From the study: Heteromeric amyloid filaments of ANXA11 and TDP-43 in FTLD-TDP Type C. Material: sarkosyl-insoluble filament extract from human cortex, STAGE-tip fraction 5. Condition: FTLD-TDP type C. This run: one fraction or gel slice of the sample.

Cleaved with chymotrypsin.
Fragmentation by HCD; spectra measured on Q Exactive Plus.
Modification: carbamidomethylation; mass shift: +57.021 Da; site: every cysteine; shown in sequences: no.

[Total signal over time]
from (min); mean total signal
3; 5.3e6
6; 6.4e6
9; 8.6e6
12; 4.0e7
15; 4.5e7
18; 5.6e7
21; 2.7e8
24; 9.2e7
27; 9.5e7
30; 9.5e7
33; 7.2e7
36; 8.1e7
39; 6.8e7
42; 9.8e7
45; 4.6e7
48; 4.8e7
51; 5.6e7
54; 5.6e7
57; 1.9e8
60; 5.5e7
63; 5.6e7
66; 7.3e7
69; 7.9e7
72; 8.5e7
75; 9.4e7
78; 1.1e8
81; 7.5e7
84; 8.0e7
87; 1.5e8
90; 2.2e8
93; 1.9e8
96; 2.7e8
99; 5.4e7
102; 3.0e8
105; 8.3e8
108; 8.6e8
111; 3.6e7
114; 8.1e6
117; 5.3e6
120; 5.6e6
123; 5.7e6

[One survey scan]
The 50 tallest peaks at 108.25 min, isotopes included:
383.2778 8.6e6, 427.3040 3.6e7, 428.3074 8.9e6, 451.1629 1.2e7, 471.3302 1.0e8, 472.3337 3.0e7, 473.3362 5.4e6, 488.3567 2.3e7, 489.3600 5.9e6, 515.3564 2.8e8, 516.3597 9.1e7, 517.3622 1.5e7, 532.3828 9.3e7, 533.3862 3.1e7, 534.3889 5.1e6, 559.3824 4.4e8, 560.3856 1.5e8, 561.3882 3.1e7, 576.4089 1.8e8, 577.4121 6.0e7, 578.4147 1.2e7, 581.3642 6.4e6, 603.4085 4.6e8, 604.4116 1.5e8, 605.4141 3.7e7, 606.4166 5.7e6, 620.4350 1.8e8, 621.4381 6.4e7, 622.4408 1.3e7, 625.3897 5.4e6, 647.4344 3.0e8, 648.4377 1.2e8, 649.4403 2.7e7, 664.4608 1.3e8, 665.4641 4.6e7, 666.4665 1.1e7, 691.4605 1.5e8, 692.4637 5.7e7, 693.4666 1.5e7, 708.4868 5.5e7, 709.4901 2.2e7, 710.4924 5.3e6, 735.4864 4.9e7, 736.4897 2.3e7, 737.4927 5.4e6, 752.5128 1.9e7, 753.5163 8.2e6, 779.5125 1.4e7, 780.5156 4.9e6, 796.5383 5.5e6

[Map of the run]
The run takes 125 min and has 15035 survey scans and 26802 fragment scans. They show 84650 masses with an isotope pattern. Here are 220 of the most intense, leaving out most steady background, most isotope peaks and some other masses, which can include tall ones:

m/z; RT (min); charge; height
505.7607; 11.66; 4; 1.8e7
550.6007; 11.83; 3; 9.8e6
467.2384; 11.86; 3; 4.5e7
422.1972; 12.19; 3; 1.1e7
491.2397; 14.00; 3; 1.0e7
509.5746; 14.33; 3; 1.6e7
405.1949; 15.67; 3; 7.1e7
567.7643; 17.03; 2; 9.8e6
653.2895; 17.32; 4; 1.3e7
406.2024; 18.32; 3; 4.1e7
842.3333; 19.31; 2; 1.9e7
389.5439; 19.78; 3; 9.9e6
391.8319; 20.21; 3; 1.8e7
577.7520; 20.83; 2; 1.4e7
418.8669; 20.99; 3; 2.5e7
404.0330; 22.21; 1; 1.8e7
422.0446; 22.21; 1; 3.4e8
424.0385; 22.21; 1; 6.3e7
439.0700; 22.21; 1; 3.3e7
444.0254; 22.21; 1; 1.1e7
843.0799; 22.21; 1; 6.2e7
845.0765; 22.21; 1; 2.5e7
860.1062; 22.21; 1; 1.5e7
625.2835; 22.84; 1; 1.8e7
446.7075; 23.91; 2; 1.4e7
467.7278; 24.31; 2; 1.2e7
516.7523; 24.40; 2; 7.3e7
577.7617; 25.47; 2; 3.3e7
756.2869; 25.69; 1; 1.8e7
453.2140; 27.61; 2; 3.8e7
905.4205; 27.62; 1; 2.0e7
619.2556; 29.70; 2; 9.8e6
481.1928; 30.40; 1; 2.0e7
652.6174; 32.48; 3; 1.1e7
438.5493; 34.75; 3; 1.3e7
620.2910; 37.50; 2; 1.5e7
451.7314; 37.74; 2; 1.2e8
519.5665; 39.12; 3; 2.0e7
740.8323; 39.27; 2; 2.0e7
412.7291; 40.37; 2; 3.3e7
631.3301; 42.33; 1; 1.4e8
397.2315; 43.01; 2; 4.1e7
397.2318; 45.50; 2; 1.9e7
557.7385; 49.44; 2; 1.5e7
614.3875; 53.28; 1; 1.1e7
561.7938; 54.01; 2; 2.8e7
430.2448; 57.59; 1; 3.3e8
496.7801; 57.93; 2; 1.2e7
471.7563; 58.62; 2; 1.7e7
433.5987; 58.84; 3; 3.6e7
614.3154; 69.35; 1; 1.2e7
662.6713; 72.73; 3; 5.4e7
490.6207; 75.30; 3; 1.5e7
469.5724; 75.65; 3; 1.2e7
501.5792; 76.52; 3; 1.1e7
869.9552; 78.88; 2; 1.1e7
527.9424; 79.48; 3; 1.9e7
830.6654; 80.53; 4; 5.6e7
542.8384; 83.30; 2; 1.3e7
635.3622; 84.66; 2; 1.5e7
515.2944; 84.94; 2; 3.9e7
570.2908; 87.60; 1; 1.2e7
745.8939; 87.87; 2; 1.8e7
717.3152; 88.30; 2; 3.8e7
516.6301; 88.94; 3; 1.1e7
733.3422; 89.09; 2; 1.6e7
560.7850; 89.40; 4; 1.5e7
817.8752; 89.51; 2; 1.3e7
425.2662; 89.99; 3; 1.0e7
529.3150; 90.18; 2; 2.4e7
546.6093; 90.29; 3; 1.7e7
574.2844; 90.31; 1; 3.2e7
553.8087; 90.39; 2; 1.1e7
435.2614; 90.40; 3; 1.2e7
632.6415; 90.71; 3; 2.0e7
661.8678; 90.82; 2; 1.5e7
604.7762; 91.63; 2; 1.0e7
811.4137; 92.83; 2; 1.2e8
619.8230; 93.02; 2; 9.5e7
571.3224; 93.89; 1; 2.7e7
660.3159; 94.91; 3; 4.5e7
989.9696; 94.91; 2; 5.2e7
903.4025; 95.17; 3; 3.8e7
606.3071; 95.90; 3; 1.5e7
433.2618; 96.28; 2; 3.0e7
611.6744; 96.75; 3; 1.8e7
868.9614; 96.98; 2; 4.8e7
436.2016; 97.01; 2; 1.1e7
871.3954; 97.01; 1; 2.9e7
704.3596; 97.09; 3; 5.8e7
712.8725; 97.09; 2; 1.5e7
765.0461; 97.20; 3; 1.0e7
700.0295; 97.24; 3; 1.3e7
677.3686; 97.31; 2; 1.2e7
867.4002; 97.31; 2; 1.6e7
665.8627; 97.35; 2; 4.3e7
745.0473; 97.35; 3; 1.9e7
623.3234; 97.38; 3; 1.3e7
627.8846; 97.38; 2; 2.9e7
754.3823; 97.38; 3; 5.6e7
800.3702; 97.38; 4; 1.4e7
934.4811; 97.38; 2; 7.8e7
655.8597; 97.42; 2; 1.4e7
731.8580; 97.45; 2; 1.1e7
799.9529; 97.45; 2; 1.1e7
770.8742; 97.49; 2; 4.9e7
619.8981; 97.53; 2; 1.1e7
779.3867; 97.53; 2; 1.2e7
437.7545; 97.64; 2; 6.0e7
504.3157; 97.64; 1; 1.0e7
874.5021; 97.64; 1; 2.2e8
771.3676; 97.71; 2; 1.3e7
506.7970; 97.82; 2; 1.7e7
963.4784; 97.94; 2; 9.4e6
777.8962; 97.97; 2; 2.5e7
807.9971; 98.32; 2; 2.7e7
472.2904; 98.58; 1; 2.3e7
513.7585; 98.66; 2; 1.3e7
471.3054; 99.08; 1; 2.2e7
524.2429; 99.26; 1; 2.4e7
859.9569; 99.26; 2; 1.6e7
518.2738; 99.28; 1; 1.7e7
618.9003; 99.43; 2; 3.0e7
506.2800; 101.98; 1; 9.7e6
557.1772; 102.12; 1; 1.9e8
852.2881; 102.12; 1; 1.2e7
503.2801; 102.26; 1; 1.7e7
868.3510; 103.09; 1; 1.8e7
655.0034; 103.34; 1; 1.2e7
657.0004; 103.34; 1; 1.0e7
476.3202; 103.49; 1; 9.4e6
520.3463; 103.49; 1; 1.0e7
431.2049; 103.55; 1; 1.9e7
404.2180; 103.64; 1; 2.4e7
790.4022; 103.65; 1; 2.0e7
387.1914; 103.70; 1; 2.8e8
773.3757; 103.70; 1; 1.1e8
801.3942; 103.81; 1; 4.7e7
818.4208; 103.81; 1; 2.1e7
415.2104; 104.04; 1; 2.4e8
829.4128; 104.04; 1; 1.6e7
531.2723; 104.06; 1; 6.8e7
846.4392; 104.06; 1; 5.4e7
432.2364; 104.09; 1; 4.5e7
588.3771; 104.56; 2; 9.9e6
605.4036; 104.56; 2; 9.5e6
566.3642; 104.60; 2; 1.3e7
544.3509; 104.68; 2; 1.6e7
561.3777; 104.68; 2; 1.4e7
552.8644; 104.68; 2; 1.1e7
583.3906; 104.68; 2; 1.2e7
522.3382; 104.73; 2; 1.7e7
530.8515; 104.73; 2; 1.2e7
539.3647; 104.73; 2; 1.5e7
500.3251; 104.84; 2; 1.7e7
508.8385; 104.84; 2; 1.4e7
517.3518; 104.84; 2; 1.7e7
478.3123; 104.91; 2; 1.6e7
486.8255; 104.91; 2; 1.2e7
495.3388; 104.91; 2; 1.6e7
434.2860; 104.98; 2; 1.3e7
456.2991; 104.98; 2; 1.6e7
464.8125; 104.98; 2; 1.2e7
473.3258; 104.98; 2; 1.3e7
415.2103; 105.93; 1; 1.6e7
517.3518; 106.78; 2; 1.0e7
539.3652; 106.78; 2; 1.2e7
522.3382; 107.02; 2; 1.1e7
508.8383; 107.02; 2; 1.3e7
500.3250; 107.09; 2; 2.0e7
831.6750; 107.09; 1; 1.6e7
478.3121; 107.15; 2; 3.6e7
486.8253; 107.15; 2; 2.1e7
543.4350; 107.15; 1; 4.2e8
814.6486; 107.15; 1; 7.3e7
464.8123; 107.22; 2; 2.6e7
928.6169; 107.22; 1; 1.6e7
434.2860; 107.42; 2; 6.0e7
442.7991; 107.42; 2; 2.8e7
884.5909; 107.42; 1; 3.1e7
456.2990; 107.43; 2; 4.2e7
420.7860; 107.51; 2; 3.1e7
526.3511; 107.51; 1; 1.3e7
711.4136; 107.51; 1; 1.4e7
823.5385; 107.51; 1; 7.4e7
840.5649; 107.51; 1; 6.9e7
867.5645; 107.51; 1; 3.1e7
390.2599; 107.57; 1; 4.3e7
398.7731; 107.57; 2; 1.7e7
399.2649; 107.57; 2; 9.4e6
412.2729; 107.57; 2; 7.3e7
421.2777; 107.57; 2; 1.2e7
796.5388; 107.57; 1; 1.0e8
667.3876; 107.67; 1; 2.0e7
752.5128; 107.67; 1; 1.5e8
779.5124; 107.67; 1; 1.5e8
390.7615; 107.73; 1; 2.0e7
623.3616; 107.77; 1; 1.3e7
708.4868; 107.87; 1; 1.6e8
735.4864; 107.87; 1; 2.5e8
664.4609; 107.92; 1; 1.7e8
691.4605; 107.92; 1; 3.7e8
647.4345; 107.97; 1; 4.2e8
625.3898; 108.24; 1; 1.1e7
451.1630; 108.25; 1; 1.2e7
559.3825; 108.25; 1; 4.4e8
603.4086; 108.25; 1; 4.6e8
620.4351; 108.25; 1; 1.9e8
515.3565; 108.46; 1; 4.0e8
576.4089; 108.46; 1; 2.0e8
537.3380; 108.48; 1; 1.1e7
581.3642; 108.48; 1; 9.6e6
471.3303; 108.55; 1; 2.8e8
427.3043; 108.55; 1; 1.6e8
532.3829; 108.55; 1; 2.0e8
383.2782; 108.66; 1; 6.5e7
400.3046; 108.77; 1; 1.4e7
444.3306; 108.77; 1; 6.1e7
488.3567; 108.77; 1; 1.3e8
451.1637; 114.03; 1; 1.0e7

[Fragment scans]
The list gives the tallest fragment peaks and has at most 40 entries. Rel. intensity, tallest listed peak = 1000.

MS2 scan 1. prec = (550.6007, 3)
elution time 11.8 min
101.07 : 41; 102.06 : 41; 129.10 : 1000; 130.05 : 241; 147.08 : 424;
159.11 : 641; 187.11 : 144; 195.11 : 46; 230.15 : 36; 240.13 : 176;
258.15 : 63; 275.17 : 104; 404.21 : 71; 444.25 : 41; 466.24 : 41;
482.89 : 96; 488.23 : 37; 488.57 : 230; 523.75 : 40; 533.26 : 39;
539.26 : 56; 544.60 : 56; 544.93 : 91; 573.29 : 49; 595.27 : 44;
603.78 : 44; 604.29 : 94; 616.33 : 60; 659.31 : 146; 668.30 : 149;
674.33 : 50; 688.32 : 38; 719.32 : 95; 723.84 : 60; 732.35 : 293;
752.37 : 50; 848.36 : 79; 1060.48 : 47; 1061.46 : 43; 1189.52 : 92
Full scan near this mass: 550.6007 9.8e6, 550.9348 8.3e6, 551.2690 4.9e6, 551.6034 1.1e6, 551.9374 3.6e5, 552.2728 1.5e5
Call: SVKEETKEDAEEKQ (very strong, 99%)
Assigned peaks:
- imm Q, 101.07
- imm E, 102.06
- y(1)-NH3, 130.05
- y(1), 147.08
- a(2), 159.11
- b(2), 187.11
- int. TK, 230.15
- y(2)-NH3, 258.15
- y(2), 275.17
- y(3), 404.21
- b(4), 444.25
- b(8)++, 466.24
- int. KEET, 488.23
- y(12)+++, 488.57
- b(9)++, 523.75
- y(4), 533.26
- y(9)++, 539.26
- p-H2O+++, 544.60
- p-NH3+++, 544.93
- b(5), 573.29
- y(10)-NH3++, 595.27
- y(10)++, 603.78
- y(5), 604.29
- y(11)++, 668.30
- b(6), 674.33
- b(12)++, 688.32
- y(6), 719.32
- y(12)-NH3++, 723.84
- y(12)++, 732.35
- b(13)++, 752.37
- y(7), 848.36
- y(9)-NH3, 1060.48
- y(10)-NH3, 1189.52

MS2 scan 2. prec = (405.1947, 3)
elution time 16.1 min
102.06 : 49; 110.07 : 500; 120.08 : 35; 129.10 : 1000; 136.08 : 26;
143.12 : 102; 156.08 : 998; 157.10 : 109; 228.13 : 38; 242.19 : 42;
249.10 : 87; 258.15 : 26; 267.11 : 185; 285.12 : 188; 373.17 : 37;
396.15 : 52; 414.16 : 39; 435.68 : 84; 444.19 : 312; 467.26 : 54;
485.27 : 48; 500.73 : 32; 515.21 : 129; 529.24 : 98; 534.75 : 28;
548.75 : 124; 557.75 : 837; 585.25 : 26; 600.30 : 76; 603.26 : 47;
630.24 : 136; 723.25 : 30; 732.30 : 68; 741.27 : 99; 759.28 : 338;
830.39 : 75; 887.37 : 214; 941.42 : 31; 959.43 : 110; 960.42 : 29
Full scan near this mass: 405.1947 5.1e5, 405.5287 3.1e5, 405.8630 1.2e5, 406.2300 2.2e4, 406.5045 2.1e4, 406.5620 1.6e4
Call: VGGIKEDTEEH (very strong, 99%)
Assigned peaks:
- imm E, 102.06
- imm H, 110.07
- a(2), 129.10
- y(1), 156.08
- b(2), 157.10
- int. GGI, 228.13
- int. IK, 242.19
- int. KE, 258.15
- y(2)-H2O, 267.11
- y(2), 285.12
- int. KED, 373.17
- y(3)-H2O, 396.15
- y(3), 414.16
- y(7)-NH3++, 435.68
- y(7)++, 444.19
- y(8)++, 500.73
- y(4), 515.21
- y(9)++, 529.24
- y(10)-H2O++, 548.75
- y(10)++, 557.75
- y(5), 630.24
- y(6)-H2O, 741.27
- y(6), 759.28
- y(7), 887.37

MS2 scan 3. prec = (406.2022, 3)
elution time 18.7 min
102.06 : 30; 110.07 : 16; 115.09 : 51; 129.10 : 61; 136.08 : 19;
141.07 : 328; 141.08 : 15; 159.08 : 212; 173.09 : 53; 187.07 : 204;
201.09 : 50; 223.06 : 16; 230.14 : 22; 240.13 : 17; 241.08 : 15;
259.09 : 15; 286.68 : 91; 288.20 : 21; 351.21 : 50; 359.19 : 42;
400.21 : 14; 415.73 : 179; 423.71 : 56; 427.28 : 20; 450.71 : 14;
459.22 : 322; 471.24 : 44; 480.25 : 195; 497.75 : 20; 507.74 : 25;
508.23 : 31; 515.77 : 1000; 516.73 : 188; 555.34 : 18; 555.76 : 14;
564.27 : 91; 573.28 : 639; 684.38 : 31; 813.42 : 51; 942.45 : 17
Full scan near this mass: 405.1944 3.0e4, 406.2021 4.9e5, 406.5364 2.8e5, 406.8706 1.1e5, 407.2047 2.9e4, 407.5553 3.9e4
Call: ADAEEEQRRL (very strong, 99%)
Assigned peaks:
- imm E, 102.06
- a(2), 159.08
- int. AE-CO, 173.09
- b(2), 187.07
- int. AE, 201.09
- int. EE-H2O, 241.08
- int. EE, 259.09
- y(4)++, 286.68
- y(2), 288.20
- y(5)++, 351.21
- y(6)++, 415.73
- y(3)-NH3, 427.28
- y(7)-H2O++, 471.24
- y(7)++, 480.25
- y(8)++, 515.77
- y(4)-NH3, 555.34
- y(9)-H2O++, 564.27
- y(9)++, 573.28
- y(5)-NH3, 684.38
- y(6)-NH3, 813.42

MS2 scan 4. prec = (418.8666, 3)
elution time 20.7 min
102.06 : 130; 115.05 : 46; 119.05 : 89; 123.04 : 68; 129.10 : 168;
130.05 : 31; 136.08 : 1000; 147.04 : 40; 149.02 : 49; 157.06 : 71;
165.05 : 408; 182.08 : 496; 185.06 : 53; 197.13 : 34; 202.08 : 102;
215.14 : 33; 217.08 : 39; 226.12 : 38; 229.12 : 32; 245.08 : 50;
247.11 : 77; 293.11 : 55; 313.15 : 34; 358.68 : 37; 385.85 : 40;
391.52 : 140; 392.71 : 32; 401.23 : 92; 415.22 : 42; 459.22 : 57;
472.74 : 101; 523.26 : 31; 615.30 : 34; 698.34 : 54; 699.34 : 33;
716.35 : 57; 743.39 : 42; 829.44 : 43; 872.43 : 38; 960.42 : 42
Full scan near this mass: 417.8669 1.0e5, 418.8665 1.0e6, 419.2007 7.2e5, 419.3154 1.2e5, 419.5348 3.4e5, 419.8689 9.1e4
Call: SNKEKEIDEY (very strong, 99%)
Assigned peaks:
- imm E, 102.06
- imm Y, 136.08
- y(1), 182.08
- b(2)-NH3, 185.06
- b(2), 202.08
- int. DE-CO, 217.08
- int. ID, 229.12
- int. DE, 245.08
- y(2)-H2O, 293.11
- b(3)-NH3, 313.15
- b(6)++, 358.68
- b(7)++, 415.22
- b(4), 459.22
- b(8)++, 472.74
- b(6)-H2O, 698.34
- b(6)-NH3, 699.34
- b(6), 716.35
- b(7), 829.44

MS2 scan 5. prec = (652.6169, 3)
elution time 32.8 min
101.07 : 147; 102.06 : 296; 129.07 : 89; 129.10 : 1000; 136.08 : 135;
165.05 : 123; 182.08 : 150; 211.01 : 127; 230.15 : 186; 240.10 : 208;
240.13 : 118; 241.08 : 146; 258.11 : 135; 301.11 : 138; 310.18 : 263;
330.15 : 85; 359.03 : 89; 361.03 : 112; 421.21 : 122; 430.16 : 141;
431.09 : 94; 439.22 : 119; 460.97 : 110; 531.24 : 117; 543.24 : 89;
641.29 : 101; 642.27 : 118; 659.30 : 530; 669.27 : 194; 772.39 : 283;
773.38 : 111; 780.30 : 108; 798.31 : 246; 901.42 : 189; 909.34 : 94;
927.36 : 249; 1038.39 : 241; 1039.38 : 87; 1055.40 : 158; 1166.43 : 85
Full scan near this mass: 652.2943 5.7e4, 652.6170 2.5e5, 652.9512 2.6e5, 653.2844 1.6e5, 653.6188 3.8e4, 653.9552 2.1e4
Call: TKDGEQIEQEEDDEKY (very strong, 99%)
Assigned peaks:
- imm Q, 101.07
- imm E, 102.06
- imm Y, 136.08
- y(1), 182.08
- b(2), 230.15
- int. EQ-H2O, 240.10
- int. EQ, 258.11
- y(2), 310.18
- b(6)++, 330.15
- y(3)-H2O, 421.21
- int. DGEQ, 430.16
- y(3), 439.22
- b(5), 531.24
- b(6)-H2O, 641.29
- b(6)-NH3, 642.27
- b(6), 659.30
- y(5), 669.27
- b(7), 772.39
- y(6)-H2O, 780.30
- y(6), 798.31
- b(8), 901.42
- y(7)-H2O, 909.34
- y(7), 927.36
- y(8)-NH3, 1038.39
- y(9)-H2O, 1166.43

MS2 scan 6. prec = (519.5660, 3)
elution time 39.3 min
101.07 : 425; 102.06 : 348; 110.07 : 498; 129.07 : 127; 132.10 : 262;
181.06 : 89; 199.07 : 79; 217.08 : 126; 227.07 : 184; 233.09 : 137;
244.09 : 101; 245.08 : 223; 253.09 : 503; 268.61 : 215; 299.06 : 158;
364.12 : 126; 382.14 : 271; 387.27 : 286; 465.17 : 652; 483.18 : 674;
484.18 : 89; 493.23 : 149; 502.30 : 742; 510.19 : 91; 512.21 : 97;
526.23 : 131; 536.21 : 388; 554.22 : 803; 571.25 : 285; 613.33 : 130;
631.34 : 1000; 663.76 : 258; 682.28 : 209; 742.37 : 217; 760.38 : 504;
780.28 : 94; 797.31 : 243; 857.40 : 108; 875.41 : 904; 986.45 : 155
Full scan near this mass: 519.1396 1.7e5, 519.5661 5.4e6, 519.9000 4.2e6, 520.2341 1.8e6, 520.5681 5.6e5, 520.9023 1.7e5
Call: HDETAQDEEDRVL (very strong, 99%)
Assigned peaks:
- imm Q, 101.07
- imm E, 102.06
- imm H, 110.07
- y(1), 132.10
- int. DE-CO, 217.08
- int. DE-H2O, 227.07
- b(4)-H2O++, 233.09
- int. QD, 244.09
- int. DE, 245.08
- b(2), 253.09
- b(5)-H2O++, 268.61
- b(3)-H2O, 364.12
- b(3), 382.14
- y(3), 387.27
- b(4)-H2O, 465.17
- b(4), 483.18
- y(8)-H2O++, 493.23
- y(4), 502.30
- a(5), 526.23
- b(5)-H2O, 536.21
- b(5), 554.22
- y(5)-H2O, 613.33
- y(5), 631.34
- b(11)++, 663.76
- b(6), 682.28
- y(6)-H2O, 742.37
- y(6), 760.38
- b(7)-NH3, 780.28
- b(7), 797.31
- y(7)-H2O, 857.40
- y(7), 875.41
- y(8)-NH3, 986.45

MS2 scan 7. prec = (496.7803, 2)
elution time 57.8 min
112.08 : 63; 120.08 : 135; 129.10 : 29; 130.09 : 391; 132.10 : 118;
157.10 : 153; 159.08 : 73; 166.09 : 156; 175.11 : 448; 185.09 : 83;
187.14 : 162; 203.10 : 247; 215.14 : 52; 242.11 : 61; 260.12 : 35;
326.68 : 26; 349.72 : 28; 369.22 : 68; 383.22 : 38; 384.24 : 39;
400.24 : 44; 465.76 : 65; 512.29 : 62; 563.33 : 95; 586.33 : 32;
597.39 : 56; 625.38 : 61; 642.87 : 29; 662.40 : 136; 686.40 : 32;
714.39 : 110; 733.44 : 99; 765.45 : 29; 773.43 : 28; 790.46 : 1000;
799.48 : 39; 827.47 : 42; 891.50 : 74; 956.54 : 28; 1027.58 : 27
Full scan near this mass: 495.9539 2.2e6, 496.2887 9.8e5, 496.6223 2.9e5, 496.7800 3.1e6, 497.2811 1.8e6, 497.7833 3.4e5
Call: TTGAVRQIF (very strong, 99%)
Assigned peaks:
- imm F, 120.08
- int. TG, 159.08
- y(1), 166.09
- a(2), 175.11
- b(2)-H2O, 185.09
- b(2), 203.10
- b(3)-H2O, 242.11
- b(3), 260.12
- int. VRQ, 384.24
- y(4), 563.33
- b(6), 586.33
- y(5), 662.40
- b(7), 714.39
- y(6), 733.44
- y(7)-NH3, 773.43
- y(7), 790.46
- a(8), 799.48
- b(8), 827.47
- y(8), 891.50

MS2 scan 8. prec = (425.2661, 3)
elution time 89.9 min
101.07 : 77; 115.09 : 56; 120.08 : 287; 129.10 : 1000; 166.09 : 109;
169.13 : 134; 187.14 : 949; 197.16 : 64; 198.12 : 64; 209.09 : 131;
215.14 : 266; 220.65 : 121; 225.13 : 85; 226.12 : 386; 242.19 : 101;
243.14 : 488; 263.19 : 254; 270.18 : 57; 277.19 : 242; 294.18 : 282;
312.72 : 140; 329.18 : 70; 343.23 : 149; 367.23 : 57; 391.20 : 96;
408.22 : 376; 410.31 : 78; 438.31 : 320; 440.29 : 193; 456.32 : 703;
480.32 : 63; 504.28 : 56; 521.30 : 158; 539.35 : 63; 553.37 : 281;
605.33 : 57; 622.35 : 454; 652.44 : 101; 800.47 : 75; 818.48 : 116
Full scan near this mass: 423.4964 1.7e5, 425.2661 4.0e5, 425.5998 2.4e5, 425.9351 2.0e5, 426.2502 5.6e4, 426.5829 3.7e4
Call: TLKLPVTINKF (very strong, 99%)
Assigned peaks:
- imm F, 120.08
- y(1), 166.09
- a(2), 187.14
- b(2), 215.14
- int. LK, 242.19
- int. NK, 243.14
- b(5)++, 277.19
- y(2), 294.18
- int. TIN, 329.18
- b(3), 343.23
- y(3)-NH3, 391.20
- y(3), 408.22
- b(4)-H2O, 438.31
- b(4), 456.32
- y(4)-NH3, 504.28
- y(4), 521.30
- b(5), 553.37
- y(5)-NH3, 605.33
- y(5), 622.35
- b(6), 652.44
- y(7)-H2O, 800.47
- y(7), 818.48

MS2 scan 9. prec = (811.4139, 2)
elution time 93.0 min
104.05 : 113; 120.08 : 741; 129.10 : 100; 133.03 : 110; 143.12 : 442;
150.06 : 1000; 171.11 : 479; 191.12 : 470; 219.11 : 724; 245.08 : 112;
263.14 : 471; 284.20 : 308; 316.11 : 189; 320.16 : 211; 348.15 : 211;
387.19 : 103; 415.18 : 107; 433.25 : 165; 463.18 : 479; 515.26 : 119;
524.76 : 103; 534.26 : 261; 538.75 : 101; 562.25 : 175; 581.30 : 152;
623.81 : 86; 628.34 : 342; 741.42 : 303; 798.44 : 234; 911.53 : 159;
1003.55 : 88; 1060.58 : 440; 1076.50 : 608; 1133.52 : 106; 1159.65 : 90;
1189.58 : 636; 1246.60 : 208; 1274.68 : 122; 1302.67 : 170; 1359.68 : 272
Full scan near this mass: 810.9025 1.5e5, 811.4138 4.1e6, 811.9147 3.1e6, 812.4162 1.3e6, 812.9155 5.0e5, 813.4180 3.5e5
Call: FAEDVGSNKGAIIGLM (very strong, 99%)
Assigned peaks:
- imm M, 104.05
- imm F, 120.08
- int. IG-CO, 143.12
- y(1), 150.06
- int. IG, 171.11
- a(2), 191.12
- b(2), 219.11
- int. ED, 245.08
- y(2), 263.14
- int. IIG, 284.20
- int. AED, 316.11
- y(3), 320.16
- b(3), 348.15
- int. AEDV, 415.18
- b(4), 463.18
- a(5), 534.26
- b(11)++, 538.75
- b(5), 562.25
- y(10), 1003.55
- y(11), 1060.58
- b(11), 1076.50
- y(12), 1159.65
- b(12), 1189.58
- y(13), 1274.68
- b(13), 1302.67
- b(14), 1359.68

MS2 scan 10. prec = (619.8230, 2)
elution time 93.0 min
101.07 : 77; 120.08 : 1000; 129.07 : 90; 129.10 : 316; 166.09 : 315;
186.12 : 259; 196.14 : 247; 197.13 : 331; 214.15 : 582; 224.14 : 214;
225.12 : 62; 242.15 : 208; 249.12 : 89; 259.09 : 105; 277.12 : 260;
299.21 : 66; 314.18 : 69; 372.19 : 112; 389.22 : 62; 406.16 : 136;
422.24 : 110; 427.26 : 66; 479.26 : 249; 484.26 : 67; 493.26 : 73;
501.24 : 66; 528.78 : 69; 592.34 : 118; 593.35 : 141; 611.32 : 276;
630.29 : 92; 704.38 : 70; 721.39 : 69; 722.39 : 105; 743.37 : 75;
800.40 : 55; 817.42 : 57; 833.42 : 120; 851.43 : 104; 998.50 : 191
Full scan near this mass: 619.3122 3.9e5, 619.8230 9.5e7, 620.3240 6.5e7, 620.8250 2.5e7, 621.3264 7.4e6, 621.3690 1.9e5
Call: QLFEELGKGAF (very strong, 99%)
Assigned peaks:
- a(1), 101.07
- imm F, 120.08
- int. GA, 129.07
- y(1), 166.09
- int. GK, 186.12
- a(2), 214.15
- b(2)-H2O, 224.14
- b(2)-NH3, 225.12
- b(2), 242.15
- int. FE-CO, 249.12
- int. EE, 259.09
- int. FE, 277.12
- int. LGK, 299.21
- int. GKGA, 314.18
- b(3)-NH3, 372.19
- b(3), 389.22
- int. FEE, 406.16
- y(4), 422.24
- y(5), 479.26
- y(6), 592.34
- y(7), 721.39

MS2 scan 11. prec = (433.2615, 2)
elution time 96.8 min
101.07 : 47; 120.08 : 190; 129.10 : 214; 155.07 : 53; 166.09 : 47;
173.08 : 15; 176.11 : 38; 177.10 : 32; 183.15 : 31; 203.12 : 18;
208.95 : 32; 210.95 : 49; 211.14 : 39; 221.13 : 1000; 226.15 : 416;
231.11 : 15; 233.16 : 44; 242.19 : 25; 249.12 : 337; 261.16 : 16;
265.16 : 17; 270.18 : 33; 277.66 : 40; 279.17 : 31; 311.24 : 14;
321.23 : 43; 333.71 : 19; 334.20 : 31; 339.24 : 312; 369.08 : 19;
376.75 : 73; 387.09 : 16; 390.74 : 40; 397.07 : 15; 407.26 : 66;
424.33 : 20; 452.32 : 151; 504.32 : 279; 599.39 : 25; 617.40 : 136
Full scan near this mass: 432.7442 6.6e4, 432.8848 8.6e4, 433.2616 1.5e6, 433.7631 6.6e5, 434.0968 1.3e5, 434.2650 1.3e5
Call: TFLPKIF (very strong, 99%)
Assigned peaks:
- imm F, 120.08
- y(1), 166.09
- int. LP-CO, 183.15
- int. LP, 211.14
- a(2), 221.13
- int. PK, 226.15
- b(2)-H2O, 231.11
- int. KI, 242.19
- b(2), 249.12
- y(2)-H2O, 261.16
- y(2), 279.17
- int. LPK, 339.24
- y(3), 407.26
- int. LPKI, 452.32
- y(4), 504.32
- y(5), 617.40

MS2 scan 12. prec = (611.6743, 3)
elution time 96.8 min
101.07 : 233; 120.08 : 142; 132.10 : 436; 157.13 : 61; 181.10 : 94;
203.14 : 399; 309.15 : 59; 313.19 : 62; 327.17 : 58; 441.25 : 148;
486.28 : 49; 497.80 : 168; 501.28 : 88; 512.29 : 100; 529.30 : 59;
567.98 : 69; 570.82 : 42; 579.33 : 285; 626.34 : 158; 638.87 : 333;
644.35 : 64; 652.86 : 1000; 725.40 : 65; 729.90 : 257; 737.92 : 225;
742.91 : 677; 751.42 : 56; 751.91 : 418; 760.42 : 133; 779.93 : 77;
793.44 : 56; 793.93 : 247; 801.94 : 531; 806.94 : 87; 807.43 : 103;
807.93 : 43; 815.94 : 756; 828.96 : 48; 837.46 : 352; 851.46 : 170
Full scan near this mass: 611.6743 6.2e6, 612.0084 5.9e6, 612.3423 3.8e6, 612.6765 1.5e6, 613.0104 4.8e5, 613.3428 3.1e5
Call: RGNLANVIRYFPTQAL (very strong, 99%)
Assigned peaks:
- imm Q, 101.07
- imm F, 120.08
- y(1), 132.10
- y(2), 203.14
- int. PTQ-H2O, 309.15
- y(3)-H2O, 313.19
- int. PTQ, 327.17
- b(4), 441.25
- b(9)++, 497.80
- b(5), 512.29
- y(5), 529.30
- b(10)-NH3++, 570.82
- b(10)++, 579.33
- b(6), 626.34
- b(11)-NH3++, 644.35
- b(11)++, 652.86
- b(7), 725.40
- b(13)-H2O++, 742.91
- b(13)++, 751.91
- b(14)-H2O++, 806.94
- b(14)-NH3++, 807.43
- b(14)++, 815.94
- b(15)++, 851.46

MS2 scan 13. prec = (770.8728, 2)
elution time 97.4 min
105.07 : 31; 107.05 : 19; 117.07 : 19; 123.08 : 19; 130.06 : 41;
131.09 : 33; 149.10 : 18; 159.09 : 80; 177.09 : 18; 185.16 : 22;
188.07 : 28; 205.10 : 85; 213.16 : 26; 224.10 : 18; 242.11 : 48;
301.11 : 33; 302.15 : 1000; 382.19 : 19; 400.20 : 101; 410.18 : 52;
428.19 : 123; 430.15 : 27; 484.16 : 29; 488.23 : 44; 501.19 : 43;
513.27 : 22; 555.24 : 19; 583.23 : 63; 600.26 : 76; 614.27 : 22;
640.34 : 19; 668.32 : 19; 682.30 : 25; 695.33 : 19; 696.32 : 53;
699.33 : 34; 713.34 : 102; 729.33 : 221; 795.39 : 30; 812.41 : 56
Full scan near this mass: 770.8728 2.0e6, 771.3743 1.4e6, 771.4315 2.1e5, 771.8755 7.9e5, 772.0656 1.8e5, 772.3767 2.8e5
Call: IVNGEEAVPGSWPW (very strong, 99%)
Assigned peaks:
- imm W, 159.09
- a(2), 185.16
- y(1), 205.10
- b(2), 213.16
- int. PGS-H2O, 224.10
- int. PGS, 242.11
- int. NGE, 301.11
- y(2), 302.15
- int. PGSW, 428.19
- int. NGEE, 430.15
- y(3), 488.23
- b(5), 513.27
- y(5)-H2O, 614.27
- b(7)-H2O, 695.33
- b(7)-NH3, 696.32
- b(7), 713.34
- y(6), 729.33
- b(8)-NH3, 795.39
- b(8), 812.41

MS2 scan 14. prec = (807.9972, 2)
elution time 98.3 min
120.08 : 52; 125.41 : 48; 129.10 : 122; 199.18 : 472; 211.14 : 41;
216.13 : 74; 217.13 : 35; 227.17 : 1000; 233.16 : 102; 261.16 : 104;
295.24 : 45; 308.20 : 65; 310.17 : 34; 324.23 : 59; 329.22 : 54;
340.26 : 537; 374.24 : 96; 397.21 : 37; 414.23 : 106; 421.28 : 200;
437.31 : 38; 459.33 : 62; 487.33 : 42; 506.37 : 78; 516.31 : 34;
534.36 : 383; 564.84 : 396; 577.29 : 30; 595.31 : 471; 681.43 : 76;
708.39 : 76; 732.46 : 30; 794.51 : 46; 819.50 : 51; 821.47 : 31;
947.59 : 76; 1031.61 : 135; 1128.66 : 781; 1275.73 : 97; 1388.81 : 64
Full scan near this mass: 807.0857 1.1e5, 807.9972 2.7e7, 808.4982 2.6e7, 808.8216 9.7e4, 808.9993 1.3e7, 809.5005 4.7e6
Call: IILFPPLLIPTSKY (very strong, 99%)
Assigned peaks:
- imm F, 120.08
- a(2), 199.18
- int. PL, 211.14
- int. SK, 216.13
- b(2), 227.17
- int. LF-CO, 233.16
- int. LF, 261.16
- int. PPL, 308.20
- y(2), 310.17
- int. PLL, 324.23
- b(3), 340.26
- int. ILF, 374.24
- y(3), 397.21
- int. PTSK, 414.23
- int. PPLL, 421.28
- int. PLLI, 437.31
- a(4), 459.33
- b(4), 487.33
- y(9)++, 516.31
- int. PPLLI, 534.36
- y(10)++, 564.84
- y(5)-H2O, 577.29
- y(5), 595.31
- b(6), 681.43
- y(6), 708.39
- b(7), 794.51
- y(7), 821.47
- y(9), 1031.61
- y(10), 1128.66
- y(11), 1275.73
- y(12), 1388.81

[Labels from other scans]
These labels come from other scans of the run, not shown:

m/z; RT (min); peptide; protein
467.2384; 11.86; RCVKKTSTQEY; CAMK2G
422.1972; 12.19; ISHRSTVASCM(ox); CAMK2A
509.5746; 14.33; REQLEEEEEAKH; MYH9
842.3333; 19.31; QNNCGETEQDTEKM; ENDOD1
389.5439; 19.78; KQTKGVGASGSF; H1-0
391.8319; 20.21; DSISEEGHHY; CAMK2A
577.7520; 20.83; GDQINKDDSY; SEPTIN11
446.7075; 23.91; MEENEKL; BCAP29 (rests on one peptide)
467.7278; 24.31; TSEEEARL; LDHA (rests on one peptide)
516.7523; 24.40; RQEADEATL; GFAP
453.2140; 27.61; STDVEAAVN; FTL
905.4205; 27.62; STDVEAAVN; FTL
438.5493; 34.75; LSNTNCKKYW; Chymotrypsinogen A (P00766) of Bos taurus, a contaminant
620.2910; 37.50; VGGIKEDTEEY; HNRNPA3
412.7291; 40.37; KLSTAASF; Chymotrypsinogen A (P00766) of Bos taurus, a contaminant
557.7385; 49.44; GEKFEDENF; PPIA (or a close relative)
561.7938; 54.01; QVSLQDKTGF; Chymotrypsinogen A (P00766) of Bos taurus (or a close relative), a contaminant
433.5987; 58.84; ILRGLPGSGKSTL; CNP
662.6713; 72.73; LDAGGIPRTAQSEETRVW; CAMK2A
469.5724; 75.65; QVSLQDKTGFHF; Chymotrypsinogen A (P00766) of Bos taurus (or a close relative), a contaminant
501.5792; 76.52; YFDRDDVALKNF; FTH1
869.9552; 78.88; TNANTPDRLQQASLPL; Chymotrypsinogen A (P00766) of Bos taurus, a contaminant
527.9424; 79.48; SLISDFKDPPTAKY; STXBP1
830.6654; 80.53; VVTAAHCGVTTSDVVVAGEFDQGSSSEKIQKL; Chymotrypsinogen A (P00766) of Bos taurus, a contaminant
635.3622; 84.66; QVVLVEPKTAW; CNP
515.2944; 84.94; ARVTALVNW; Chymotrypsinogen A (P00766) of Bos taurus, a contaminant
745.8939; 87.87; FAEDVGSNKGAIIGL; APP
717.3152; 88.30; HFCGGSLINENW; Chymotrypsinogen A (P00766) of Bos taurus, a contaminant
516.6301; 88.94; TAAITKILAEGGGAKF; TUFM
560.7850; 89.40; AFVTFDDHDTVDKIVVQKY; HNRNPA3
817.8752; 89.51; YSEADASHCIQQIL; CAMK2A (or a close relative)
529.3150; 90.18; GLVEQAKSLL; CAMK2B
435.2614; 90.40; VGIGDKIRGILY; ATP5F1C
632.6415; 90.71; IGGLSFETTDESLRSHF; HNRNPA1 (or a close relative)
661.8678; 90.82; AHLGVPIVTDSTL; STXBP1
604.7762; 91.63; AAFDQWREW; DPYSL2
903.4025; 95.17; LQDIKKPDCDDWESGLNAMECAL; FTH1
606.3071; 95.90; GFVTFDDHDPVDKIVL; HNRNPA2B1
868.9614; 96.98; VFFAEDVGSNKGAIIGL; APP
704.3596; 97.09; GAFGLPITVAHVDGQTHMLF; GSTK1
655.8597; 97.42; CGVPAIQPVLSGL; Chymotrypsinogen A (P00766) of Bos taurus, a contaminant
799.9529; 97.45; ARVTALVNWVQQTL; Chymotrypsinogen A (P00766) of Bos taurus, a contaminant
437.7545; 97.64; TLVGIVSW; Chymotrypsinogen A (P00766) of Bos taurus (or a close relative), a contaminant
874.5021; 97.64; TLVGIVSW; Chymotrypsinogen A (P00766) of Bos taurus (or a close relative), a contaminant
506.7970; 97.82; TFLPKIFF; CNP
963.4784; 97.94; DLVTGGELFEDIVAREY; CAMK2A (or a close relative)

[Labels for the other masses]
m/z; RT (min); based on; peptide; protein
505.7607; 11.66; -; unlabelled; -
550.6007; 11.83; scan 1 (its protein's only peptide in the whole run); SVKEETKEDAEEKQ; RANBP1 (rests on one peptide)
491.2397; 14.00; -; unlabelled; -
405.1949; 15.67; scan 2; VGGIKEDTEEH; HNRNPA2B1 (or a close relative)
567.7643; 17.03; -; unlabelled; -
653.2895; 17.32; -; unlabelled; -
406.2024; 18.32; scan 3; ADAEEEQRRL; NSF
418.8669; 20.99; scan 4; SNKEKEIDEY; REEP2 (or a close relative)
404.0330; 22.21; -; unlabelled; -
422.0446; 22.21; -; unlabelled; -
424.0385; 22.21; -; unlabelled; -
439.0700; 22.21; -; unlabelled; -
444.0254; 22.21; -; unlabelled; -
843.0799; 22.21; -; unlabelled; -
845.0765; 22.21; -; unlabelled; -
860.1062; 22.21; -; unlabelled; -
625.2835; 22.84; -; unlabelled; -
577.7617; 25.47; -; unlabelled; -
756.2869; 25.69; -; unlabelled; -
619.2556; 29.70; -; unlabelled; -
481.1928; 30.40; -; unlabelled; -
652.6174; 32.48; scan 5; TKDGEQIEQEEDDEKY; NCAM1
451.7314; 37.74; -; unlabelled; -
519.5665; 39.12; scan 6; HDETAQDEEDRVL; PLEKHB1
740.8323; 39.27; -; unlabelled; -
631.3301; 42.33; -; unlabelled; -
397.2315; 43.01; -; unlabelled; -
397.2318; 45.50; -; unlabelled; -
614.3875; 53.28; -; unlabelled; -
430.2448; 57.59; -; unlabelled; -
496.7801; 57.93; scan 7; TTGAVRQIF; PLP1
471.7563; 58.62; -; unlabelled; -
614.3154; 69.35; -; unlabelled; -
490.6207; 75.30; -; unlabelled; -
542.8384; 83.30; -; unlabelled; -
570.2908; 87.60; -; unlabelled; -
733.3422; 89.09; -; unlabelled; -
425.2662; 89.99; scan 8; TLKLPVTINKF; AP2A1
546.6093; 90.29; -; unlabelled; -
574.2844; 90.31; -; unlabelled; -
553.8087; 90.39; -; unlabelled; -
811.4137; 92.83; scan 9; FAEDVGSNKGAIIGLM; APP
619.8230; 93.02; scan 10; QLFEELGKGAF; CAMK2A (or a close relative)
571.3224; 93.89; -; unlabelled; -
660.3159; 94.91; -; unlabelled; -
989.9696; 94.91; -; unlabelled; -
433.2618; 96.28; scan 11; TFLPKIF; CNP
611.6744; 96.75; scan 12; RGNLANVIRYFPTQAL; SLC25A4 (or a close relative)
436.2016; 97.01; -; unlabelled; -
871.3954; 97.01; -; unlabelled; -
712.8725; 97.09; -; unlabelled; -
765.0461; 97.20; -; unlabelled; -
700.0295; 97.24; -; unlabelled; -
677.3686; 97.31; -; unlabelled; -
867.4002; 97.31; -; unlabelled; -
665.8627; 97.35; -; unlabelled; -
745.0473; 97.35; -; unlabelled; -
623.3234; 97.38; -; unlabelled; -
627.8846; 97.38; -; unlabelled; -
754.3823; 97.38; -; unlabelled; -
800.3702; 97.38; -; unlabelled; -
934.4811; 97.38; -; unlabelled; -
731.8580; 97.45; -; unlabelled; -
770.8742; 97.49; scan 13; IVNGEEAVPGSWPW; Chymotrypsinogen A (P00766) of Bos taurus, a contaminant
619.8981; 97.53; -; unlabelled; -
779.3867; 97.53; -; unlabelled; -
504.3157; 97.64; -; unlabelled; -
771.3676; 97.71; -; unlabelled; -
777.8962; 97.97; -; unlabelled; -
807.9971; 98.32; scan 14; IILFPPLLIPTSKY; MT-ATP6
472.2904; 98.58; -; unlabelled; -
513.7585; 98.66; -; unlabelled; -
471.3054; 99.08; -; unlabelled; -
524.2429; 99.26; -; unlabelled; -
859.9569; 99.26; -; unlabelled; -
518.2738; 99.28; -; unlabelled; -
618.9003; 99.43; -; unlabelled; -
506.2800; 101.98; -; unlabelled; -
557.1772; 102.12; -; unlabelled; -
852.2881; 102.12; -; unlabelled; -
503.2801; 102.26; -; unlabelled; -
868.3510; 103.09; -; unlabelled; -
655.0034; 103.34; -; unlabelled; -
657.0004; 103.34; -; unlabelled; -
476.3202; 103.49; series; probably a PEG-type polymer or detergent, one of a series with steps of C2H4O; -
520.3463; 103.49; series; probably a PEG-type polymer or detergent, one of a series with steps of C2H4O; -
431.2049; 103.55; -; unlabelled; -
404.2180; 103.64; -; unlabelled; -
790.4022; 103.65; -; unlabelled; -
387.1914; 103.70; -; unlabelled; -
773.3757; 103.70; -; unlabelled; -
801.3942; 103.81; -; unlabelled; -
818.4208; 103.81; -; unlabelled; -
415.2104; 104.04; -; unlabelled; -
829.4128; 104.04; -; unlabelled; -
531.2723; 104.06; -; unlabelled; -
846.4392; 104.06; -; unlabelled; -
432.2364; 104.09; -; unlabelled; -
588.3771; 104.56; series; probably a PEG-type polymer or detergent, one of a series with steps of C2H4O; -
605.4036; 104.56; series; probably a PEG-type polymer or detergent, one of a series with steps of C2H4O; -
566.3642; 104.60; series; probably a PEG-type polymer or detergent, one of a series with steps of C2H4O; -
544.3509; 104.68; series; probably a PEG-type polymer or detergent, one of a series with steps of C2H4O; -
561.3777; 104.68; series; probably a PEG-type polymer or detergent, one of a series with steps of C2H4O; -
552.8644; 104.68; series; probably a PEG-type polymer or detergent, one of a series with steps of C2H4O; -
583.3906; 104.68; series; probably a PEG-type polymer or detergent, one of a series with steps of C2H4O; -
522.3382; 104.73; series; probably a PEG-type polymer or detergent, one of a series with steps of C2H4O; -
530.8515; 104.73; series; probably a PEG-type polymer or detergent, one of a series with steps of C2H4O; -
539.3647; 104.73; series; probably a PEG-type polymer or detergent, one of a series with steps of C2H4O; -
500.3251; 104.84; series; probably a PEG-type polymer or detergent, one of a series with steps of C2H4O; -
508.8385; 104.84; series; probably a PEG-type polymer or detergent, one of a series with steps of C2H4O; -
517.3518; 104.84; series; probably a PEG-type polymer or detergent, one of a series with steps of C2H4O; -
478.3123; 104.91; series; probably a PEG-type polymer or detergent, one of a series with steps of C2H4O; -
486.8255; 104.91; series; probably a PEG-type polymer or detergent, one of a series with steps of C2H4O; -
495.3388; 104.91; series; probably a PEG-type polymer or detergent, one of a series with steps of C2H4O; -
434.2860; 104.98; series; probably a PEG-type polymer or detergent, one of a series with steps of C2H4O; -
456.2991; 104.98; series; probably a PEG-type polymer or detergent, one of a series with steps of C2H4O; -
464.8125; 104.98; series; probably a PEG-type polymer or detergent, one of a series with steps of C2H4O; -
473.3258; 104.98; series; probably a PEG-type polymer or detergent, one of a series with steps of C2H4O; -
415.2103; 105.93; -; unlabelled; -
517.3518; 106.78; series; probably a PEG-type polymer or detergent, one of a series with steps of C2H4O; -
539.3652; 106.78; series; probably a PEG-type polymer or detergent, one of a series with steps of C2H4O; -
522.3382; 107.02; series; probably a PEG-type polymer or detergent, one of a series with steps of C2H4O; -
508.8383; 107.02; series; probably a PEG-type polymer or detergent, one of a series with steps of C2H4O; -
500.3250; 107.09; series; probably a PEG-type polymer or detergent, one of a series with steps of C2H4O; -
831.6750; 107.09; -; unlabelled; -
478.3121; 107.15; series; probably a PEG-type polymer or detergent, one of a series with steps of C2H4O; -
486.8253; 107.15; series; probably a PEG-type polymer or detergent, one of a series with steps of C2H4O; -
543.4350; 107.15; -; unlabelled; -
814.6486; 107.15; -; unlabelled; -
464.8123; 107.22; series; probably a PEG-type polymer or detergent, one of a series with steps of C2H4O; -
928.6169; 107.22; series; probably a PEG-type polymer or detergent, one of a series with steps of C2H4O; -
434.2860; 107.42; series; probably a PEG-type polymer or detergent, one of a series with steps of C2H4O; -
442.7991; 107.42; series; probably a PEG-type polymer or detergent, one of a series with steps of C2H4O; -
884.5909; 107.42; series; probably a PEG-type polymer or detergent, one of a series with steps of C2H4O; -
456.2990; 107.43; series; probably a PEG-type polymer or detergent, one of a series with steps of C2H4O; -
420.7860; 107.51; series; probably a PEG-type polymer or detergent, one of a series with steps of C2H4O; -
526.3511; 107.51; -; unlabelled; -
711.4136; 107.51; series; probably a PEG-type polymer or detergent, one of a series with steps of C2H4O; -
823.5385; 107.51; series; probably a PEG-type polymer or detergent, one of a series with steps of C2H4O; -
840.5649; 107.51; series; probably a PEG-type polymer or detergent, one of a series with steps of C2H4O; -
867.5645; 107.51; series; probably a PEG-type polymer or detergent, one of a series with steps of C2H4O; -
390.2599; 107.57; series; probably a PEG-type polymer or detergent, one of a series with steps of C2H4O; -
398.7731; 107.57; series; probably a PEG-type polymer or detergent, one of a series with steps of C2H4O; -
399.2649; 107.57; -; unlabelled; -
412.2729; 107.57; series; probably a PEG-type polymer or detergent, one of a series with steps of C2H4O; -
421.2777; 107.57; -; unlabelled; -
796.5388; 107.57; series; probably a PEG-type polymer or detergent, one of a series with steps of C2H4O; -
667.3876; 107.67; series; probably a PEG-type polymer or detergent, one of a series with steps of C2H4O; -
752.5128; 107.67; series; probably a PEG-type polymer or detergent, one of a series with steps of C2H4O; -
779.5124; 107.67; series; probably a PEG-type polymer or detergent, one of a series with steps of C2H4O; -
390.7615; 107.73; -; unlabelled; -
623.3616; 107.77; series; probably a PEG-type polymer or detergent, one of a series with steps of C2H4O; -
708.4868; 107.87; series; probably a PEG-type polymer or detergent, one of a series with steps of C2H4O; -
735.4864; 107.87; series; probably a PEG-type polymer or detergent, one of a series with steps of C2H4O; -
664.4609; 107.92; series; probably a PEG-type polymer or detergent, one of a series with steps of C2H4O; -
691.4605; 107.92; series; probably a PEG-type polymer or detergent, one of a series with steps of C2H4O; -
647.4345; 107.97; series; probably a PEG-type polymer or detergent, one of a series with steps of C2H4O; -
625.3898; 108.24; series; probably a PEG-type polymer or detergent, one of a series with steps of C2H4O; -
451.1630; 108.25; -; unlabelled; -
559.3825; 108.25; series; probably a PEG-type polymer or detergent, one of a series with steps of C2H4O; -
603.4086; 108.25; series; probably a PEG-type polymer or detergent, one of a series with steps of C2H4O; -
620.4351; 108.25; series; probably a PEG-type polymer or detergent, one of a series with steps of C2H4O; -
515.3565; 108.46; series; probably a PEG-type polymer or detergent, one of a series with steps of C2H4O; -
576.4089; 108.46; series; probably a PEG-type polymer or detergent, one of a series with steps of C2H4O; -
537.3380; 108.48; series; probably a PEG-type polymer or detergent, one of a series with steps of C2H4O; -
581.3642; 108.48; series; probably a PEG-type polymer or detergent, one of a series with steps of C2H4O; -
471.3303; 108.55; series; probably a PEG-type polymer or detergent, one of a series with steps of C2H4O; -
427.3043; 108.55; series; probably a PEG-type polymer or detergent, one of a series with steps of C2H4O; -
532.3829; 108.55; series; probably a PEG-type polymer or detergent, one of a series with steps of C2H4O; -
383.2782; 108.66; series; probably a PEG-type polymer or detergent, one of a series with steps of C2H4O; -
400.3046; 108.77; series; probably a PEG-type polymer or detergent, one of a series with steps of C2H4O; -
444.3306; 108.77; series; probably a PEG-type polymer or detergent, one of a series with steps of C2H4O; -
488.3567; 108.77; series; probably a PEG-type polymer or detergent, one of a series with steps of C2H4O; -
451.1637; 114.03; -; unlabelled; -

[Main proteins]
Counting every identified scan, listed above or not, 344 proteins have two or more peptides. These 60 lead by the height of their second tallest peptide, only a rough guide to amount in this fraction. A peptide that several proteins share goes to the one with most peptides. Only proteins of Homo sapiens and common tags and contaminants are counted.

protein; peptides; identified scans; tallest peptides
Chymotrypsinogen A (P00766, Bos taurus), a common contaminant; 37; 89; 6.0e7 5.6e7 4.9e7
Calcium/calmodulin-dependent protein kinase type II subunit alpha (CAMK2A, Q9UQM7); 55; 226; 9.5e7 5.4e7 1.8e7
Amyloid-beta precursor protein (APP, P05067); 8; 69; 1.2e8 4.8e7 1.8e7
2',3'-cyclic-nucleotide 3'-phosphodiesterase (CNP, P09543); 39; 81; 3.6e7 3.0e7 1.7e7
Syntaxin-binding protein 1 (STXBP1, P61764); 37; 84; 1.9e7 1.5e7 8.1e6
Heterogeneous nuclear ribonucleoproteins A2/B1 (HNRNPA2B1, P22626); 23; 67; 7.1e7 1.5e7 7.5e6
Heterogeneous nuclear ribonucleoprotein A3 (HNRNPA3, P51991); 16; 35; 1.5e7 1.5e7 7.1e6
Heterogeneous nuclear ribonucleoprotein A1 (HNRNPA1, P09651) (or a close relative); 12; 22; 2.0e7 1.2e7 5.3e6
Ferritin heavy chain (FTH1, P02794); 19; 41; 3.8e7 1.1e7 5.1e6
Septin-11 (SEPTIN11, Q9NVA2); 32; 87; 1.4e7 8.2e6 5.1e6
ATP synthase F(1) complex subunit gamma, mitochondrial (ATP5F1C, P36542); 14; 55; 1.2e7 7.0e6 1.4e6
Guanine nucleotide-binding protein G(I)/G(S)/G(T) subunit beta-1 (GNB1, P62873); 15; 25; 2.5e7 6.6e6 4.2e6
Tubulin alpha-1B chain (TUBA1B, P68363) (or a close relative); 29; 48; 8.7e6 6.4e6 4.2e6
ATP synthase F(0) complex subunit a (MT-ATP6, P00846); 9; 12; 2.7e7 6.3e6 4.9e6
Very-long-chain 3-oxoacyl-CoA reductase (HSD17B12, Q53GQ0); 19; 52; 8.7e6 6.2e6 5.0e6
Elongation factor Tu, mitochondrial (TUFM, P49411); 19; 42; 1.1e7 5.5e6 4.3e6
Pyruvate carboxylase, mitochondrial (PC, P11498); 21; 28; 6.7e6 5.0e6 5.0e6
Dihydropyrimidinase-related protein 2 (DPYSL2, Q16555); 14; 17; 1.0e7 5.0e6 3.7e6
Glyceraldehyde-3-phosphate dehydrogenase (GAPDH, P04406); 21; 42; 2.2e7 4.7e6 4.7e6
Large ribosomal subunit protein eL14 (RPL14, P50914); 9; 9; 6.0e6 4.4e6 1.3e6
Vesicle-fusing ATPase (NSF, P46459); 15; 25; 4.1e7 4.3e6 2.7e6
Ferritin light chain (FTL, P02792); 9; 20; 3.8e7 4.3e6 1.3e6
Heterogeneous nuclear ribonucleoprotein U (HNRNPU, Q00839); 10; 16; 5.1e6 4.2e6 2.2e6
Calcium/calmodulin-dependent protein kinase type II subunit beta (CAMK2B, Q13554); 21; 43; 2.4e7 4.1e6 2.0e6
Myelin proteolipid protein (PLP1, P60201); 24; 33; 1.2e7 4.1e6 4.1e6
Creatine kinase B-type (CKB, P12277); 18; 32; 7.6e6 3.9e6 3.3e6
V-type proton ATPase subunit D (ATP6V1D, Q9Y5K8); 13; 18; 9.3e6 3.9e6 2.5e6
Neurofilament light polypeptide (NEFL, P07196); 6; 13; 5.6e6 3.9e6 1.4e6
Neurofilament medium polypeptide (NEFM, P07197); 10; 23; 8.0e6 3.8e6 2.6e6
ADP/ATP translocase 1 (SLC25A4, P12235); 20; 35; 1.8e7 3.7e6 2.3e6
Guanine nucleotide-binding protein G(I)/G(S)/G(T) subunit beta-2 (GNB2, P62879); 9; 13; 3.9e6 3.7e6 1.5e6
Alpha-crystallin B chain (CRYAB, P02511); 3; 4; 5.0e6 3.6e6 1.1e6
Pleckstrin homology domain-containing family B member 1 (PLEKHB1, Q9UF11); 7; 22; 2.0e7 3.3e6 9.1e5
Peroxisomal multifunctional enzyme type 2 (HSD17B4, P51659); 23; 29; 4.5e6 3.2e6 2.1e6
Peptidyl-prolyl cis-trans isomerase A (PPIA, P62937); 2; 2; 1.5e7 3.2e6
Methylmalonate-semialdehyde/malonate-semialdehyde dehydrogenase [acylating], mitochondrial (ALDH6A1, Q02252); 18; 23; 3.8e6 2.9e6 1.0e6
Tubulin beta-4A chain (TUBB4A, P04350); 15; 21; 4.1e6 2.9e6 2.8e6
Core histone macro-H2A.1 (MACROH2A1, O75367); 10; 21; 3.2e6 2.9e6 8.7e5
ATP synthase F(0) complex subunit C1, mitochondrial (ATP5MC1, P05496) (or a close relative); 4; 5; 4.5e6 2.9e6 5.0e5
Heterogeneous nuclear ribonucleoprotein H (HNRNPH1, P31943); 14; 19; 3.7e6 2.8e6 2.0e6
Solute carrier family 25 member 3 (SLC25A3, Q00325); 19; 27; 7.7e6 2.7e6 1.9e6
Reticulon-4 (RTN4, Q9NQC3); 10; 26; 5.4e6 2.7e6 8.1e5
Histone H1.0 (H1-0, P07305); 6; 34; 9.9e6 2.6e6 1.0e6
ER lumen protein-retaining receptor 1 (KDELR1, P24390); 6; 6; 5.4e6 2.6e6 3.3e5
Myelin-associated oligodendrocyte basic protein (MOBP, Q13875); 9; 16; 2.7e6 2.4e6 2.2e6
Phosphatidylserine lipase ABHD16A (ABHD16A, O95870); 9; 9; 4.0e6 2.4e6 1.8e6
Non-selective voltage-gated ion channel VDAC3 (VDAC3, Q9Y277); 3; 3; 4.2e6 2.4e6 3.2e5
Mitochondrial 2-oxoglutarate/malate carrier protein (SLC25A11, Q02978); 12; 17; 5.2e6 2.3e6 2.1e6
Calcium/calmodulin-dependent protein kinase type II subunit gamma (CAMK2G, Q13555); 8; 14; 4.5e7 2.3e6 1.3e6
Histone H1.4 (H1-4, P10412) (or a close relative); 9; 65; 4.4e6 2.2e6 9.4e5
AP-2 complex subunit alpha-1 (AP2A1, O95782); 32; 38; 1.0e7 2.2e6 1.9e6
Actin, cytoplasmic 2 (ACTG1, P63261) (or a close relative); 13; 30; 3.7e6 2.2e6 1.8e6
Septin-8 (SEPTIN8, Q92599); 18; 30; 3.7e6 2.1e6 1.7e6
Pyruvate kinase PKM (PKM, P14618); 9; 20; 4.8e6 2.1e6 1.8e6
Histone H3.3 (H3-3A, P84243); 5; 9; 2.2e6 2.1e6 1.7e6
Cofilin-1 (CFL1, P23528); 4; 7; 2.2e6 2.1e6 1.3e6
Myosin-9 (MYH9, P35579); 16; 19; 1.6e7 1.9e6 1.0e6
Acyl-coenzyme A thioesterase 8 (ACOT8, O14734); 9; 18; 2.5e6 1.8e6 1.5e6
Heterogeneous nuclear ribonucleoprotein A0 (HNRNPA0, Q13151); 5; 10; 7.0e6 1.8e6 9.0e5
2-oxoglutarate dehydrogenase-like, mitochondrial (OGDHL, Q9ULD0); 8; 9; 4.5e6 1.8e6 7.4e5